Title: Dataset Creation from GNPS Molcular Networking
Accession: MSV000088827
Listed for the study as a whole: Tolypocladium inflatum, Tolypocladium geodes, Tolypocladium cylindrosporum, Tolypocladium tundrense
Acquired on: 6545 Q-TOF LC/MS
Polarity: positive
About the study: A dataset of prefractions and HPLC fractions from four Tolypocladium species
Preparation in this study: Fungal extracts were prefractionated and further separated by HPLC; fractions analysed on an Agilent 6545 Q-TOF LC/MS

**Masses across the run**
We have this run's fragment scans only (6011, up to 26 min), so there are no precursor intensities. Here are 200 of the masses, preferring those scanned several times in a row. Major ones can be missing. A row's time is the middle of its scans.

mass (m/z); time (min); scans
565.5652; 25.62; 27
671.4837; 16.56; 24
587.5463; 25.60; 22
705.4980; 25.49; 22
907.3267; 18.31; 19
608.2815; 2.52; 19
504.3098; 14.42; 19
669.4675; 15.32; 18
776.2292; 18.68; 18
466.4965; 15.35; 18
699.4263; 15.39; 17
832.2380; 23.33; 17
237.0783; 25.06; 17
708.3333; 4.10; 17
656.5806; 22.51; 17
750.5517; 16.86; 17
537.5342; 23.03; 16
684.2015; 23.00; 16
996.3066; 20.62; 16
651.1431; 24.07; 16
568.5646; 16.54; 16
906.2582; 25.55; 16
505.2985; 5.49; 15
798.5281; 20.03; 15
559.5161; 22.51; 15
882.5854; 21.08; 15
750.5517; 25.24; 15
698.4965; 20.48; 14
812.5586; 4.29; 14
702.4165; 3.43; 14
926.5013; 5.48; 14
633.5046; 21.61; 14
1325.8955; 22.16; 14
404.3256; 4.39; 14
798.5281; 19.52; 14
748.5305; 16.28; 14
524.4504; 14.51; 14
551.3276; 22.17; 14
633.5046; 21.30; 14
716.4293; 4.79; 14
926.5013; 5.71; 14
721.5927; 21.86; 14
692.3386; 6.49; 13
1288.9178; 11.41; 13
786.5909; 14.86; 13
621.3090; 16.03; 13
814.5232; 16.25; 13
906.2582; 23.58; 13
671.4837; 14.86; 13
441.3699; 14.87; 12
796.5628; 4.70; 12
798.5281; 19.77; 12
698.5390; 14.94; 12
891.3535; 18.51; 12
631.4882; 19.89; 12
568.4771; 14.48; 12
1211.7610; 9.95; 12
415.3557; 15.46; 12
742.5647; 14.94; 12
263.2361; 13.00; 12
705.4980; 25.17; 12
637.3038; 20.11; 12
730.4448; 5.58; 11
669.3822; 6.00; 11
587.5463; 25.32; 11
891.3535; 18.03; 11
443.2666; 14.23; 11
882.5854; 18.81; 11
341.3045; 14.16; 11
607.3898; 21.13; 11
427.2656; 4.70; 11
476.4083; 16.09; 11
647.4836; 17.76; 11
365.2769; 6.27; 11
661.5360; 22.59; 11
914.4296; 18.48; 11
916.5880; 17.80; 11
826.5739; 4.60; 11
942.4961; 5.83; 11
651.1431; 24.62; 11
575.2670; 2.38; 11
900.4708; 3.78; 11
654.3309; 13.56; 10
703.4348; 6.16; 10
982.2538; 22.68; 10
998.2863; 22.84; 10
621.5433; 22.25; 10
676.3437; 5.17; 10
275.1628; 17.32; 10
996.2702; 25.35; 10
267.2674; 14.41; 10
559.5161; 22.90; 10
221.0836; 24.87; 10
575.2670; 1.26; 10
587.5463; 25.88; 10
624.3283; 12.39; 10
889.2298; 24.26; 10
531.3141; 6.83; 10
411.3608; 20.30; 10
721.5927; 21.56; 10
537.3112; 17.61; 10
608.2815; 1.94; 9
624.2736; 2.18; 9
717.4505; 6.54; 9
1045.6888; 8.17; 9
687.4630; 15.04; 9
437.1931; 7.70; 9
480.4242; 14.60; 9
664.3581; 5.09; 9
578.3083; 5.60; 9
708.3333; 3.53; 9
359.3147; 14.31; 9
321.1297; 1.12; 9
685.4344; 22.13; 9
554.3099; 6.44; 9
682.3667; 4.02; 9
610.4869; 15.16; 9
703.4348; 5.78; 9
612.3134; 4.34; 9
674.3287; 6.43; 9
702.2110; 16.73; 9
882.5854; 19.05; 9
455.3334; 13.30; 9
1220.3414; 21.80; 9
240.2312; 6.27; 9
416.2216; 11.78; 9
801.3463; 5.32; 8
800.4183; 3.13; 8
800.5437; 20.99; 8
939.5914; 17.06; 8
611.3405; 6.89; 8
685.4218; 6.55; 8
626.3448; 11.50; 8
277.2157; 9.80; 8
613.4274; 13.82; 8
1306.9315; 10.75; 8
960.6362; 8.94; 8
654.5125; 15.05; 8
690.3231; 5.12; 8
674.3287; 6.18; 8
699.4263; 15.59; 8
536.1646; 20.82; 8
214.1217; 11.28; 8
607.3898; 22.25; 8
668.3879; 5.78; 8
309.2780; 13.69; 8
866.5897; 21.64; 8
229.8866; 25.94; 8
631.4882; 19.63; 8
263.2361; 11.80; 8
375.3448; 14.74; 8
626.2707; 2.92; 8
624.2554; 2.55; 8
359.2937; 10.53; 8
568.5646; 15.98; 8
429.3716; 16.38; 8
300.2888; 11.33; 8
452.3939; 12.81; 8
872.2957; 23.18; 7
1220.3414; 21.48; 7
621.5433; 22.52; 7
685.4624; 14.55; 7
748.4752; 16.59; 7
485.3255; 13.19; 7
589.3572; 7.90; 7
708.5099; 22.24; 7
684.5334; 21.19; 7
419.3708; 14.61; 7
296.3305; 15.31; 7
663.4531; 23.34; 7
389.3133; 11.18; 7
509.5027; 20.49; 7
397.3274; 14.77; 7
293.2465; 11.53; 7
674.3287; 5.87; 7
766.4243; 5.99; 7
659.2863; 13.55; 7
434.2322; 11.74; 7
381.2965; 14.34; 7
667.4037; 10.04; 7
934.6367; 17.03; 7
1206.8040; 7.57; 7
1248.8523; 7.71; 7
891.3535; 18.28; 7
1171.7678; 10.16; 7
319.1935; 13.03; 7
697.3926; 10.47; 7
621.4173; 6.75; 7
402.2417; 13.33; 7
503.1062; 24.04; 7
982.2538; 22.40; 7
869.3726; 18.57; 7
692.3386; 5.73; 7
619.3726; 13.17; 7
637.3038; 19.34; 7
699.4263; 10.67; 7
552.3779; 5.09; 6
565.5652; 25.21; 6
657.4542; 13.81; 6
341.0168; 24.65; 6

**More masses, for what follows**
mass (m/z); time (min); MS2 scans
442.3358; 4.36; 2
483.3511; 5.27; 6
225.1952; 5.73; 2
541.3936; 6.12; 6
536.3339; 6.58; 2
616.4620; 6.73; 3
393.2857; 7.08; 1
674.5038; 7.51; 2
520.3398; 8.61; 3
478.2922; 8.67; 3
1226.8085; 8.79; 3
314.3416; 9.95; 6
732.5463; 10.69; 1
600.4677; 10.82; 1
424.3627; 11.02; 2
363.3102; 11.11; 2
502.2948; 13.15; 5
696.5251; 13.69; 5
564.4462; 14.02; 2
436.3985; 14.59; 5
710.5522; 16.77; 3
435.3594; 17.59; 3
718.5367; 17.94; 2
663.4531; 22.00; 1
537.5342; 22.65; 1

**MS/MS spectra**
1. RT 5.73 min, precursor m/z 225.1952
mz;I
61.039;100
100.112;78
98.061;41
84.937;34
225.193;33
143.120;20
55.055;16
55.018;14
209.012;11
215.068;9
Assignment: Tentatively Dicyclohexylurea, O=C(NC1CCCCC1)NC1CCCCC1 (C13H24N2O, [M+H]+).
Possible structures for C13H24N2O [M+H]+ (probability): Dicyclohexylurea, O=C(NC1CCCCC1)NC1CCCCC1 0.64; none of these 0.36
Peak formulas, by exact mass: m/z 100.112 C6H14N+ loss of C7H11NO; m/z 55.055 C4H7+ loss of C9H18N2O; m/z 55.018 C3H3O+ loss of C10H22N2

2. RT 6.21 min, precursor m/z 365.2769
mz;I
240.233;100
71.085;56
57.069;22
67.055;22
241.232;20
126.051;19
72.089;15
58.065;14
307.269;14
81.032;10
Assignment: Lauramidopropyl betaine, CCCCCCCCCCCC(=O)NCCC[N+](C)(C)CC(=O)[O-] or a close isomer (C19H38N2O3, [M+Na]+).
Peak formulas, by exact mass: m/z 240.233 C15H30NO+ loss of C4H8NNaO2; m/z 71.085 C5H11+; m/z 67.055 C5H7+; m/z 58.065 C3H8N+; m/z 57.069 C4H9+

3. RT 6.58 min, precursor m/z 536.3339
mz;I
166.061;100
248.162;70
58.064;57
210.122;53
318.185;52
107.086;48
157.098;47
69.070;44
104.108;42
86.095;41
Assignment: Tentatively the lipid LPC 18:2;O (C26H50NO8P, [M+H]+). A better scan would help confirm this.
Peak formulas, by exact mass: m/z 166.061 C9H10O3+•; m/z 107.086 C8H11+; m/z 104.108 C5H14NO+; m/z 86.095 C5H12N+; m/z 69.070 C5H9+; m/z 58.064 C3H8N+

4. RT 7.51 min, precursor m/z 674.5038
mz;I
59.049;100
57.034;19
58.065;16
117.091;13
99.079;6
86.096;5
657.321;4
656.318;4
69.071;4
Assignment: [M+NH4]+ of C33H68O12, probably PPG (11), CC(O)COC(C)COC(C)COC(C)COC(C)COC(C)COC(C)COC(C)COC(C)COC(C)COC(C)CO. Likely class: Organooxygen compounds.
Possible structures for C33H68O12 [M+NH4]+ (probability): PPG (11), CC(O)COC(C)COC(C)COC(C)COC(C)COC(C)COC(C)COC(C)COC(C)COC(C)COC(C)CO 0.83; none of these 0.17
Peak formulas, by exact mass: m/z 117.091 C6H13O2+; m/z 69.071 C5H9+; m/z 59.049 C3H7O+; m/z 57.034 C3H5O+

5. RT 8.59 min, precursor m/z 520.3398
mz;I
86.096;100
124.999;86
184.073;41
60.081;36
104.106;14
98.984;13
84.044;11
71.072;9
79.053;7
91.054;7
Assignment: [M+H]+ of LPC 18:2, C26H50NO7P (rule-based lipid annotation).
Peak formulas, by exact mass: m/z 184.073 C5H15NO4P+; m/z 124.999 C2H6O4P+; m/z 104.106 C5H14NO+; m/z 98.984 H4O4P+; m/z 91.054 C7H7+; m/z 86.096 C5H12N+; m/z 84.044 C4H6NO+; m/z 79.053 C6H7+; m/z 60.081 C3H10N+

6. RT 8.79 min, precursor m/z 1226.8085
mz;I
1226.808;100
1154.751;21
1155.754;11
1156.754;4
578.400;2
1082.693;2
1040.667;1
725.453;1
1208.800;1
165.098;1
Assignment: Leucinostatin B, CCC(=O)CC(O)CC(C)CC(NC(=O)C1CC(C)CN1C(=O)C=CC(C)CC)C(=O)NC(C(=O)NC(C)(C)C(=O)NC(CC(C)C)C(=O)NC(CC(C)C)C(=O)NC(C)(C)C(=O)NC(C)(C)C(=O)NCCC(=O)NC(C)CNC)C(O)C(C)C or a close isomer (C61H109N11O13, [M+Na]+). Likely class: Peptidomimetics.
Peak formulas, by exact mass: m/z 1226.808 C61H109N11NaO13+ precursor; m/z 1208.800 C61H107N11NaO12+ loss of H2O; m/z 165.098 C4H13N4O3+

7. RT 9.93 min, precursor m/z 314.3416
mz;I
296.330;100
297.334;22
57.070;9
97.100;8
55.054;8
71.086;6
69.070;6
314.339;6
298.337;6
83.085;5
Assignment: Probably SPB 20:0;O, C20H43NO, as [M+H]+.
Peak formulas, by exact mass: m/z 314.339 C20H44NO+ precursor; m/z 296.330 C20H42N+ loss of H2O; m/z 97.100 C7H13+; m/z 83.085 C6H11+; m/z 71.086 C5H11+; m/z 69.070 C5H9+; m/z 57.070 C4H9+; m/z 55.054 C4H7+

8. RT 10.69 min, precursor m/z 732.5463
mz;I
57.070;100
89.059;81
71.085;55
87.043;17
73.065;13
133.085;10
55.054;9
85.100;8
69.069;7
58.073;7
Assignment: [M+NH4]+ of C36H74O13; a weak lead is CCCCCCCCCCCCOCCOCCOCCOCCOCCOCCOCCOCCOCCOCCOCCOCCO or something close to it. Likely class: Organooxygen compounds.
Peak formulas, by exact mass: m/z 133.085 C6H13O3+; m/z 89.059 C4H9O2+; m/z 87.043 C4H7O2+; m/z 85.100 C6H13+; m/z 73.065 C4H9O+; m/z 71.085 C5H11+; m/z 69.069 C5H9+; m/z 57.070 C4H9+; m/z 55.054 C4H7+

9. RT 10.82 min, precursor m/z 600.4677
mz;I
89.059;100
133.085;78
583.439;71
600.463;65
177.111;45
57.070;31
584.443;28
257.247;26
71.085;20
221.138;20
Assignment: Formula C30H62O10, ion [M+NH4]+. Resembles Polidocanol (CCCCCCCCCCCCOCCOCCOCCOCCOCCOCCOCCOCCOCCO) but not peak for peak; possibly an isomer. The spectrum does not place double bonds or branches.
Peak formulas, by exact mass: m/z 600.463 C30H66NO10+ precursor; m/z 583.439 C30H63O10+ loss of NH3; m/z 257.247 C16H33O2+; m/z 221.138 C10H21O5+; m/z 177.111 C8H17O4+; m/z 133.085 C6H13O3+; m/z 89.059 C4H9O2+; m/z 71.085 C5H11+; m/z 57.070 C4H9+

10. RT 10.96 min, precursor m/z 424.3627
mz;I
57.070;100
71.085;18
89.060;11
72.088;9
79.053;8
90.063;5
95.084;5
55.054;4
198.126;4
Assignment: [M+NH4]+ of C22H46O6; probably Laureth-5, CCCCCCCCCCCCOCCOCCOCCOCCOCCO or a near isomer.
Possible structures for C22H46O6 [M+NH4]+ (probability): Laureth-5, CCCCCCCCCCCCOCCOCCOCCOCCOCCO 0.33; CCCCCCCCC(C)CCOCCOCCOCCOCCOCCO 0.05; CCCCCCC(C)CCCCOCCOCCOCCOCCOCCO 0.04; CCCCCC(C)CCCCCOCCOCCOCCOCCOCCO 0.04; none of these 0.54
Peak formulas, by exact mass: m/z 71.085 C5H11+; m/z 57.070 C4H9+; m/z 55.054 C4H7+

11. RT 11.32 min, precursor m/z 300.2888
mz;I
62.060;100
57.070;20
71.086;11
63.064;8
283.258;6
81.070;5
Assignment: Level 2: Palmitoylethanolamide | C18H37NO2 | [M+H]+ | C(CCCCC)CCCCCCCCCC(=O)NCCO In shorthand, NAE 16:0. Chain isomers are possible.
Peak formulas, by exact mass: m/z 81.070 C6H9+; m/z 71.086 C5H11+; m/z 62.060 C2H8NO+; m/z 57.070 C4H9+

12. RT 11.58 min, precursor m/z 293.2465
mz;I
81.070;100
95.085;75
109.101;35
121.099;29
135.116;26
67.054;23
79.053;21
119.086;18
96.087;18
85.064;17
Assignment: Tentatively the lipid FA 18:3 methyl ester (C19H32O2, [M+H]+).
Peak formulas, by exact mass: m/z 135.116 C10H15+ loss of C9H18O2; m/z 119.086 C9H11+ loss of C10H22O2; m/z 109.101 C8H13+ loss of C11H20O2; m/z 95.085 C7H11+ loss of C12H22O2; m/z 81.070 C6H9+; m/z 79.053 C6H7+; m/z 67.054 C5H7+

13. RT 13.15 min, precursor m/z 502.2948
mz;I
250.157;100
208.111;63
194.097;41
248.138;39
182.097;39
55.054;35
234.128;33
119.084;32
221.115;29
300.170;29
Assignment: [M+H]+ of C32H39NO4; probably C=CC(C)(C)c1cccc2[nH]c3c(c12)CC1CCC2(O)C4=CC(=O)C5OC4(CCC2(C)C31C)OC5(C)C or a near isomer.
Possible structures for C32H39NO4 [M+H]+ (probability): C=CC(C)(C)c1cccc2[nH]c3c(c12)CC1CCC2(O)C4=CC(=O)C5OC4(CCC2(C)C31C)OC5(C)C 0.31; Paspalitrem A, CC(C)=CCc1ccc2[nH]c3c(c2c1)CC1CCC2(O)C4=CC(=O)C5OC4(CCC2(C)C31C)OC5(C)C 0.09; Paspalitrem C, CC(C)=CCc1cccc2[nH]c3c(c12)CC1CCC2(O)C4=CC(=O)C5OC4(CCC2(C)C31C)OC5(C)C 0.08; beta-Aflatrem, C=CC(C)(C)c1ccc2[nH]c3c(c2c1)CC1CCC2(O)C4=CC(=O)C5OC4(CCC2(C)C31C)OC5(C)C 0.04; none of these 0.48
Peak formulas, by exact mass: m/z 300.170 C19H24O3+•; m/z 250.157 C15H22O3+•; m/z 234.128 C17H16N+; m/z 208.111 C15H14N+; m/z 194.097 C14H12N+; m/z 182.097 C13H12N+; m/z 119.084 C9H11+; m/z 55.054 C4H7+

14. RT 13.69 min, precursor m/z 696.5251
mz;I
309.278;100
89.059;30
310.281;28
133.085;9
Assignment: [M+NH4]+ of C36H70O11; a weak lead is CCCCCCCCC=CCCCCCCCC(=O)OCCOCCOCCOCCOCCOCCOCCOCCOCCO or something close to it.
Peak formulas, by exact mass: m/z 309.278 C20H37O2+; m/z 133.085 C6H13O3+; m/z 89.059 C4H9O2+

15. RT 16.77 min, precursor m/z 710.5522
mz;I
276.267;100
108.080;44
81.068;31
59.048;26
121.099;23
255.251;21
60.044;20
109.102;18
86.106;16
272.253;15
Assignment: Probably HexCer 35:3;O2, C41H75NO8, as [M+H]+.
Peak formulas, by exact mass: m/z 276.267 C19H34N+; m/z 109.102 C8H13+; m/z 108.080 C7H10N+; m/z 60.044 C2H6NO+; m/z 59.048 C3H7O+

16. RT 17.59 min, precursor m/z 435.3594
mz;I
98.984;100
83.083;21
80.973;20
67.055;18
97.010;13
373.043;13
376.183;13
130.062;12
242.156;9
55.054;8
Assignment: Tris(2-ethylhexyl)phosphate, CCCCC(CC)COP(=O)(OCC(CC)CCCC)OCC(CC)CCCC or a close isomer (C24H51O4P, [M+H]+).
Possible structures for C24H51O4P [M+H]+ (probability): Tris(2-ethylhexyl)phosphate, CCCCC(CC)COP(=O)(OCC(CC)CCCC)OCC(CC)CCCC 0.44; tris(3-ethylhexyl) phosphate, CCCC(CC)CCOP(=O)(OCCC(CC)CCC)OCCC(CC)CCC 0.04; none of these 0.52
Peak formulas, by exact mass: m/z 98.984 H4O4P+; m/z 80.973 H2O3P+; m/z 67.055 C5H7+; m/z 55.054 C4H7+

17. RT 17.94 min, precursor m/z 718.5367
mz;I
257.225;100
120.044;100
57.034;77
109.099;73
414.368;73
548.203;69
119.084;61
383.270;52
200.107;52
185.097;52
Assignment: Tentatively the lipid PE 34:1 (C39H76NO8P, [M+H]+).
Peak formulas, by exact mass: m/z 383.270 C22H40O3P+; m/z 257.225 C19H29+; m/z 200.107 C13H14NO+; m/z 185.097 C13H13O+; m/z 120.044 C7H6NO+; m/z 57.034 C3H5O+

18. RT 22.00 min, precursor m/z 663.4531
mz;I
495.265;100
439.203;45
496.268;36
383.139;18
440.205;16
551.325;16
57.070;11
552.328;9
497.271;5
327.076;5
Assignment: [M+H]+ of C42H63O4P, probably Tris(2,4-di-tert-butylphenyl)phosphate, CC(C)(C)c1ccc(OP(=O)(Oc2ccc(C(C)(C)C)cc2C(C)(C)C)Oc2ccc(C(C)(C)C)cc2C(C)(C)C)c(C(C)(C)C)c1.
Possible structures for C42H63O4P [M+H]+ (probability): Tris(2,4-di-tert-butylphenyl)phosphate, CC(C)(C)c1ccc(OP(=O)(Oc2ccc(C(C)(C)C)cc2C(C)(C)C)Oc2ccc(C(C)(C)C)cc2C(C)(C)C)c(C(C)(C)C)c1 0.83; none of these 0.17
Peak formulas, by exact mass: m/z 551.325 C34H48O4P+ loss of C8H16; m/z 495.265 C30H40O4P+ loss of C12H24; m/z 439.203 C26H32O4P+; m/z 383.139 C22H24O4P+; m/z 327.076 C18H16O4P+; m/z 57.070 C4H9+ from *C(C)(C)C

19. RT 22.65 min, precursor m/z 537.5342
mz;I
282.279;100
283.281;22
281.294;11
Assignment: [M+H]+ of C34H68N2O2; a weak lead is N-[2-(hexadecanoylamino)ethyl]hexadecanamide, CCCCCCCCCCCCCCCC(=O)NCCNC(=O)CCCCCCCCCCCCCCC or something close to it.
Peak formulas, by exact mass: m/z 282.279 C18H36NO+; m/z 281.294 C18H37N2+

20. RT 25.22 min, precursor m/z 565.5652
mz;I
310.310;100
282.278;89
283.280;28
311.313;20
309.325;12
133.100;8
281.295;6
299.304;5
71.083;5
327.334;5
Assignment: [M+H]+ of C36H72N2O2; probably N-[2-(hexadecanoylamino)ethyl]octadecanamide, CCCCCCCCCCCCCCCCCC(=O)NCCNC(=O)CCCCCCCCCCCCCCC or a near isomer.
Peak formulas, by exact mass: m/z 310.310 C20H40NO+; m/z 309.325 C20H41N2+; m/z 299.304 C18H39N2O+; m/z 282.278 C18H36NO+; m/z 281.295 C18H37N2+

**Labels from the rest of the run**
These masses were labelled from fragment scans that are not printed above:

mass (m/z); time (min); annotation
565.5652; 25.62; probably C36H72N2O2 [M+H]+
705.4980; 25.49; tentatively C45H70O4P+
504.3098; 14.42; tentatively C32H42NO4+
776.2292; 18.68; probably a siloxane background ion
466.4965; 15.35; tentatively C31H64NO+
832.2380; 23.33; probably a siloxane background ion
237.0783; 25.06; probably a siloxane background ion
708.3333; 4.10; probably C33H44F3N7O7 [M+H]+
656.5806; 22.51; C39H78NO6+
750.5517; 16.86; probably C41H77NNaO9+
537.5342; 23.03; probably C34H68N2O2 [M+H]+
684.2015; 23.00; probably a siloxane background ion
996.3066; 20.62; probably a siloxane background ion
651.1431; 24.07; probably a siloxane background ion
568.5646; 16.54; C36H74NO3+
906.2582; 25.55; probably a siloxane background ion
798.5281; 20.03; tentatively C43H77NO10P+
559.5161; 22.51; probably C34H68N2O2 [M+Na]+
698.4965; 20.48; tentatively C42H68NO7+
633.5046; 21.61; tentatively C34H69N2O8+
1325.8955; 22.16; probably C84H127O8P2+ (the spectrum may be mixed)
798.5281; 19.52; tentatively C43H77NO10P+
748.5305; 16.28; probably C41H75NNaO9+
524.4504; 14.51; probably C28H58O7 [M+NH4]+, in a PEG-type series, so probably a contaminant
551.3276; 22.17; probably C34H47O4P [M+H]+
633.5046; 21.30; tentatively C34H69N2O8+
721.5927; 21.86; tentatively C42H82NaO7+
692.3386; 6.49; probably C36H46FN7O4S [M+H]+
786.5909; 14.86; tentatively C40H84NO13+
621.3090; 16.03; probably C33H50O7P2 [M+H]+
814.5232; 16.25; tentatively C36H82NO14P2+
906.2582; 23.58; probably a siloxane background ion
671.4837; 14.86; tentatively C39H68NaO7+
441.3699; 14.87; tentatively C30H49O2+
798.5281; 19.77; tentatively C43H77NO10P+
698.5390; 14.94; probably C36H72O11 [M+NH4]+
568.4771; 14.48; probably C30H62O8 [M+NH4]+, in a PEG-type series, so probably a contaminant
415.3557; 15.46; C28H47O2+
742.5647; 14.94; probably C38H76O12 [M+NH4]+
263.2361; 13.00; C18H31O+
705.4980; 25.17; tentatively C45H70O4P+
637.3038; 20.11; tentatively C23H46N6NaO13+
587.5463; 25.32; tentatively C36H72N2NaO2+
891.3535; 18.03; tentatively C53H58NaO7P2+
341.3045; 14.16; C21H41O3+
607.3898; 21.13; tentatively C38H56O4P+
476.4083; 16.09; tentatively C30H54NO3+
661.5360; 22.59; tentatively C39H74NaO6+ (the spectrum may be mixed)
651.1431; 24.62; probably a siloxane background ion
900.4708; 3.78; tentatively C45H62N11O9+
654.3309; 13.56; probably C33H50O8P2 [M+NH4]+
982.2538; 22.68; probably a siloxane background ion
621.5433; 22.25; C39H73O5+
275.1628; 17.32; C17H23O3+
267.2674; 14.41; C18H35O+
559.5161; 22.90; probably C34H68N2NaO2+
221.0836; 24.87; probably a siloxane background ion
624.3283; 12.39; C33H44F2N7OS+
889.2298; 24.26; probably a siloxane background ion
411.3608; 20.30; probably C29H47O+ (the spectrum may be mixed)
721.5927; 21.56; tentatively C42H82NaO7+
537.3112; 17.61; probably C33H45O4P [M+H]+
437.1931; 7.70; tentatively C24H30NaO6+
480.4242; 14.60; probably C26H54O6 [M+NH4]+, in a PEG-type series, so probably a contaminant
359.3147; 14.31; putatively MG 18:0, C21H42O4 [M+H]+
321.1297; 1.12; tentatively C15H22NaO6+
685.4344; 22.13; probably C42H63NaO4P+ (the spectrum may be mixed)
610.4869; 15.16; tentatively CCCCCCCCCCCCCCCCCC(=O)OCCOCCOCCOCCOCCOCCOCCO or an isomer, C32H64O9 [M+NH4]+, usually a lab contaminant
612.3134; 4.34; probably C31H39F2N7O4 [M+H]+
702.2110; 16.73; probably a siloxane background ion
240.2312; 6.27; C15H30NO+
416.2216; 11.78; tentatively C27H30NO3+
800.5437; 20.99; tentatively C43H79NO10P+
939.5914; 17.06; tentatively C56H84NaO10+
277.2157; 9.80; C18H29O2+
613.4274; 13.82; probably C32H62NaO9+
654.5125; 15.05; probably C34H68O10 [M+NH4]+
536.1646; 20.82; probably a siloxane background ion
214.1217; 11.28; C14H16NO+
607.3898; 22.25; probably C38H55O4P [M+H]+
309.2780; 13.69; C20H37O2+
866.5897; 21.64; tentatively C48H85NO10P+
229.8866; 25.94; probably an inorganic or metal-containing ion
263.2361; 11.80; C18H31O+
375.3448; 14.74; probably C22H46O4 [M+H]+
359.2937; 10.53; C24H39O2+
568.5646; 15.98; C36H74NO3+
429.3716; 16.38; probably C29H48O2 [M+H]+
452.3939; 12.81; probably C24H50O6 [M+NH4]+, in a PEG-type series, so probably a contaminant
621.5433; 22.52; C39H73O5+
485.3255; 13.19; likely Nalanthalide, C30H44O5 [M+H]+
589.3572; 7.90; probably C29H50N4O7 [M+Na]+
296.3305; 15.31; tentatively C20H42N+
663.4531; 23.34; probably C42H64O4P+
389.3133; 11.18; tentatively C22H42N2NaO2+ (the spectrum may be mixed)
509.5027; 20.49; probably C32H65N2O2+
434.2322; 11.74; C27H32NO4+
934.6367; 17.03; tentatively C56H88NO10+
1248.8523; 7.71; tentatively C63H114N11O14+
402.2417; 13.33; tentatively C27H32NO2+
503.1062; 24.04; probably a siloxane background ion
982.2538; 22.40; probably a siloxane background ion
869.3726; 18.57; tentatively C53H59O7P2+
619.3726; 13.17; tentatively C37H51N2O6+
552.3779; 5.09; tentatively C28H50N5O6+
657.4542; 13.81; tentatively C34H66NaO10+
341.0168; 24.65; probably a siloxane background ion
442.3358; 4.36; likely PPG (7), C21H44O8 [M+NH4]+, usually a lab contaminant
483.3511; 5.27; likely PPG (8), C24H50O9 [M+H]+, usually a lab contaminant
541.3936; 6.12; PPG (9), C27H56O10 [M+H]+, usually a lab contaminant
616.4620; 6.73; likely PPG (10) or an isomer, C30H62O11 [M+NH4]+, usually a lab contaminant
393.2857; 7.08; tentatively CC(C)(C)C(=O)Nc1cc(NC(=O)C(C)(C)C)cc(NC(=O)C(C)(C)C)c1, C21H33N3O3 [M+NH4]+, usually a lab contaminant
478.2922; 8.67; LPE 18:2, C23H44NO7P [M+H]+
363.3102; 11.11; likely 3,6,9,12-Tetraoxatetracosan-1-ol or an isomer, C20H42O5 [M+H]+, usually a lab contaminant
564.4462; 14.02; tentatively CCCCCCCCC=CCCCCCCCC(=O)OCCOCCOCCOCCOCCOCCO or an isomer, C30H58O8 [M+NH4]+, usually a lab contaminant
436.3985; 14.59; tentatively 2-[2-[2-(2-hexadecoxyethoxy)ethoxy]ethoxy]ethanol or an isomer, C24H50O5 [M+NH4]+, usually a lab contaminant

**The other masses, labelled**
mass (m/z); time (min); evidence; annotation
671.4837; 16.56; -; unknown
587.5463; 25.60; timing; probably [M+Na]+ of the molecule that gives 565.5652 (C36H72N2O2)
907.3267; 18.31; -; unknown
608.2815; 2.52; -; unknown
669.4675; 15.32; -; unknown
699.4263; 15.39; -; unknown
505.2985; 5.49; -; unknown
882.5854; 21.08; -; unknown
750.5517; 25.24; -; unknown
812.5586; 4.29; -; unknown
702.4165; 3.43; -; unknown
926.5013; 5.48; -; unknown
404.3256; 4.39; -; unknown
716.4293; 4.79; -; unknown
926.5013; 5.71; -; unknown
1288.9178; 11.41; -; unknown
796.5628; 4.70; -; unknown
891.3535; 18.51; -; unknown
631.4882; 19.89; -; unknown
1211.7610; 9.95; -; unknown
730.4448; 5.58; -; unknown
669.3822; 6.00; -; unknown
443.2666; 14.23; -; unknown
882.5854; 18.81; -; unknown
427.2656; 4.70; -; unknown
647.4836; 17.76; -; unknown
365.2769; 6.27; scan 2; Lauramidopropyl betaine or an isomer, C19H38N2O3 [M+Na]+, usually a lab contaminant
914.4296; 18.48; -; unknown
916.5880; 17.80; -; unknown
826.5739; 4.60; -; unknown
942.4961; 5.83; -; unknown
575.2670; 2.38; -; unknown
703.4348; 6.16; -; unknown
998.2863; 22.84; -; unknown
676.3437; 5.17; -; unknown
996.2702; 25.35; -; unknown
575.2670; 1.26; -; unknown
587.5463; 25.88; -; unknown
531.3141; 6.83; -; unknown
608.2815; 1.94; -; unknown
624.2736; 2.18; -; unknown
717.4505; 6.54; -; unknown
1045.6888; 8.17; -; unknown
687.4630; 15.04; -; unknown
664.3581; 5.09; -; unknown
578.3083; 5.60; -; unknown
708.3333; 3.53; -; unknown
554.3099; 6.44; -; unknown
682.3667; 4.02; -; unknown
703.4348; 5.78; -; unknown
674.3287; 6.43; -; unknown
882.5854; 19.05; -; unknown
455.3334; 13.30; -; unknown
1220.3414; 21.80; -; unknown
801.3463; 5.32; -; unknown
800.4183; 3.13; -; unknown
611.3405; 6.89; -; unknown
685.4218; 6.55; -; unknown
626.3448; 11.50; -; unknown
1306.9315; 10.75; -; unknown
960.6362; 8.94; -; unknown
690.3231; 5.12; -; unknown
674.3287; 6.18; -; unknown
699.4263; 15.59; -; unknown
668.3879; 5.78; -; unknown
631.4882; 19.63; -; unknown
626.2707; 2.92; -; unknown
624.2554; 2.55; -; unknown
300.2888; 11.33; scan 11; putatively Palmitoylethanolamide or an isomer, C18H37NO2 [M+H]+
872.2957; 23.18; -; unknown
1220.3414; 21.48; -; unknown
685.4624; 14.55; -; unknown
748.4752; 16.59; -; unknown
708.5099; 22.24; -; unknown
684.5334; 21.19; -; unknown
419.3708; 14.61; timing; probably [M+H]+ of the molecule that gives 436.3985 (C24H50O5), usually a lab contaminant
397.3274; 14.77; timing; probably [M+Na]+ of the molecule that gives 375.3448 (C22H46O4)
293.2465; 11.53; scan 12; tentatively FA 18:3 methyl ester, C19H32O2 [M+H]+
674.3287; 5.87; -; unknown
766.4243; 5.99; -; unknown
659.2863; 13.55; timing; probably [M+Na]+ of the molecule that gives 654.3309 (C33H50O8P2)
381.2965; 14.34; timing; probably [M+Na]+ of the molecule that gives 359.3147 (putatively MG 18:0)
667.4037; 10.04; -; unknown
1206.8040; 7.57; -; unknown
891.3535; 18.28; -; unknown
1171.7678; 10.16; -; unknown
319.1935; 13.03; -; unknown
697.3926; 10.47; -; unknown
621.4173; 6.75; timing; probably [M+Na]+ of the molecule that gives 616.4620 (likely PPG (10) or an isomer), usually a lab contaminant
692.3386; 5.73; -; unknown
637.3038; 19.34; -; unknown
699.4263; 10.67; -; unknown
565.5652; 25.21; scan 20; likely N-[2-(hexadecanoylamino)ethyl]octadecanamide or an isomer, C36H72N2O2 [M+H]+, usually a lab contaminant
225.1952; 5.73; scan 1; tentatively Dicyclohexylurea, C13H24N2O [M+H]+, usually a lab contaminant
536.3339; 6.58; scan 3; tentatively LPC 18:2;O, C26H50NO8P [M+H]+
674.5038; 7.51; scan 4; likely PPG (11), C33H68O12 [M+NH4]+, usually a lab contaminant
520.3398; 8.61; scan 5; LPC 18:2, C26H50NO7P [M+H]+
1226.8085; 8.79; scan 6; Leucinostatin B or an isomer, C61H109N11O13 [M+Na]+
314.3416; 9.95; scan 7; likely SPB 20:0;O, C20H43NO [M+H]+
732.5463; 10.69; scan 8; tentatively CCCCCCCCCCCCOCCOCCOCCOCCOCCOCCOCCOCCOCCOCCOCCOCCO or an isomer, C36H74O13 [M+NH4]+, usually a lab contaminant
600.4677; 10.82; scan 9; tentatively Polidocanol or an isomer, C30H62O10 [M+NH4]+, usually a lab contaminant
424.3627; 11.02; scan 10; likely Laureth-5 or an isomer, C22H46O6 [M+NH4]+, usually a lab contaminant
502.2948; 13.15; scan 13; likely C=CC(C)(C)c1cccc2[nH]c3c(c12)CC1CCC2(O)C4=CC(=O)C5OC4(CCC2(C)C31C)OC5(C)C or an isomer, C32H39NO4 [M+H]+
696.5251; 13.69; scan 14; tentatively CCCCCCCCC=CCCCCCCCC(=O)OCCOCCOCCOCCOCCOCCOCCOCCOCCO or an isomer, C36H70O11 [M+NH4]+, usually a lab contaminant
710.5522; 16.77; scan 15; likely HexCer 35:3;O2, C41H75NO8 [M+H]+
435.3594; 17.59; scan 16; Tris(2-ethylhexyl)phosphate or an isomer, C24H51O4P [M+H]+, usually a lab contaminant
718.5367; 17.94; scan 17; tentatively PE 34:1, C39H76NO8P [M+H]+
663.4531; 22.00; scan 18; likely Tris(2,4-di-tert-butylphenyl)phosphate, C42H63O4P [M+H]+, usually a lab contaminant
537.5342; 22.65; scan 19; tentatively N-[2-(hexadecanoylamino)ethyl]hexadecanamide or an isomer, C34H68N2O2 [M+H]+, usually a lab contaminant

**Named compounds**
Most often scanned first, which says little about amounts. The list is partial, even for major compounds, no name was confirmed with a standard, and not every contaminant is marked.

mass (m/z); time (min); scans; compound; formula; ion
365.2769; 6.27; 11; Lauramidopropyl betaine or an isomer, usually a lab contaminant; C19H38N2O3; [M+Na]+
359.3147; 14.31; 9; putatively MG 18:0; C21H42O4; [M+H]+
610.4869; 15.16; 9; tentatively CCCCCCCCCCCCCCCCCC(=O)OCCOCCOCCOCCOCCOCCOCCO or an isomer, usually a lab contaminant; C32H64O9; [M+NH4]+
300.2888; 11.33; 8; putatively Palmitoylethanolamide or an isomer; C18H37NO2; [M+H]+
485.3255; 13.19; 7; likely Nalanthalide; C30H44O5; [M+H]+
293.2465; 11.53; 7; tentatively FA 18:3 methyl ester; C19H32O2; [M+H]+
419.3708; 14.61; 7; tentatively 2-[2-[2-(2-hexadecoxyethoxy)ethoxy]ethoxy]ethanol or an isomer, usually a lab contaminant; C24H50O5; probably [M+H]+
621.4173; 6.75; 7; likely PPG (10) or an isomer, usually a lab contaminant; C30H62O11; probably [M+Na]+
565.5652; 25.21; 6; likely N-[2-(hexadecanoylamino)ethyl]octadecanamide or an isomer, usually a lab contaminant; C36H72N2O2; [M+H]+
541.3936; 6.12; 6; PPG (9), usually a lab contaminant; C27H56O10; [M+H]+
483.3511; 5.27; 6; likely PPG (8), usually a lab contaminant; C24H50O9; [M+H]+
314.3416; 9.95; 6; likely SPB 20:0;O; C20H43NO; [M+H]+
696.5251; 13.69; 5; tentatively CCCCCCCCC=CCCCCCCCC(=O)OCCOCCOCCOCCOCCOCCOCCOCCOCCO or an isomer, usually a lab contaminant; C36H70O11; [M+NH4]+
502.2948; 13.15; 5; likely C=CC(C)(C)c1cccc2[nH]c3c(c12)CC1CCC2(O)C4=CC(=O)C5OC4(CCC2(C)C31C)OC5(C)C or an isomer; C32H39NO4; [M+H]+
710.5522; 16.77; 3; likely HexCer 35:3;O2; C41H75NO8; [M+H]+
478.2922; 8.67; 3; LPE 18:2; C23H44NO7P; [M+H]+
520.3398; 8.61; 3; LPC 18:2; C26H50NO7P; [M+H]+
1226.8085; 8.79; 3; Leucinostatin B or an isomer; C61H109N11O13; [M+Na]+
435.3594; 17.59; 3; Tris(2-ethylhexyl)phosphate or an isomer, usually a lab contaminant; C24H51O4P; [M+H]+
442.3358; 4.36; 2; likely PPG (7), usually a lab contaminant; C21H44O8; [M+NH4]+
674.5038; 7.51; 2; likely PPG (11), usually a lab contaminant; C33H68O12; [M+NH4]+
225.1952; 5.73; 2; tentatively Dicyclohexylurea, usually a lab contaminant; C13H24N2O; [M+H]+
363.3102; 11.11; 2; likely 3,6,9,12-Tetraoxatetracosan-1-ol or an isomer, usually a lab contaminant; C20H42O5; [M+H]+
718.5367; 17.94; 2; tentatively PE 34:1; C39H76NO8P; [M+H]+
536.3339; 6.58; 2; tentatively LPC 18:2;O; C26H50NO8P; [M+H]+
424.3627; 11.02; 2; likely Laureth-5 or an isomer, usually a lab contaminant; C22H46O6; [M+NH4]+
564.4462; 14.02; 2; tentatively CCCCCCCCC=CCCCCCCCC(=O)OCCOCCOCCOCCOCCOCCO or an isomer, usually a lab contaminant; C30H58O8; [M+NH4]+
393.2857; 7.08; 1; tentatively CC(C)(C)C(=O)Nc1cc(NC(=O)C(C)(C)C)cc(NC(=O)C(C)(C)C)c1, usually a lab contaminant; C21H33N3O3; [M+NH4]+
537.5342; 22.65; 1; tentatively N-[2-(hexadecanoylamino)ethyl]hexadecanamide or an isomer, usually a lab contaminant; C34H68N2O2; [M+H]+
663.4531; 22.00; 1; likely Tris(2,4-di-tert-butylphenyl)phosphate, usually a lab contaminant; C42H63O4P; [M+H]+
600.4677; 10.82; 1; tentatively Polidocanol or an isomer, usually a lab contaminant; C30H62O10; [M+NH4]+
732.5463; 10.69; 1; tentatively CCCCCCCCCCCCOCCOCCOCCOCCOCCOCCOCCOCCOCCOCCOCCOCCO or an isomer, usually a lab contaminant; C36H74O13; [M+NH4]+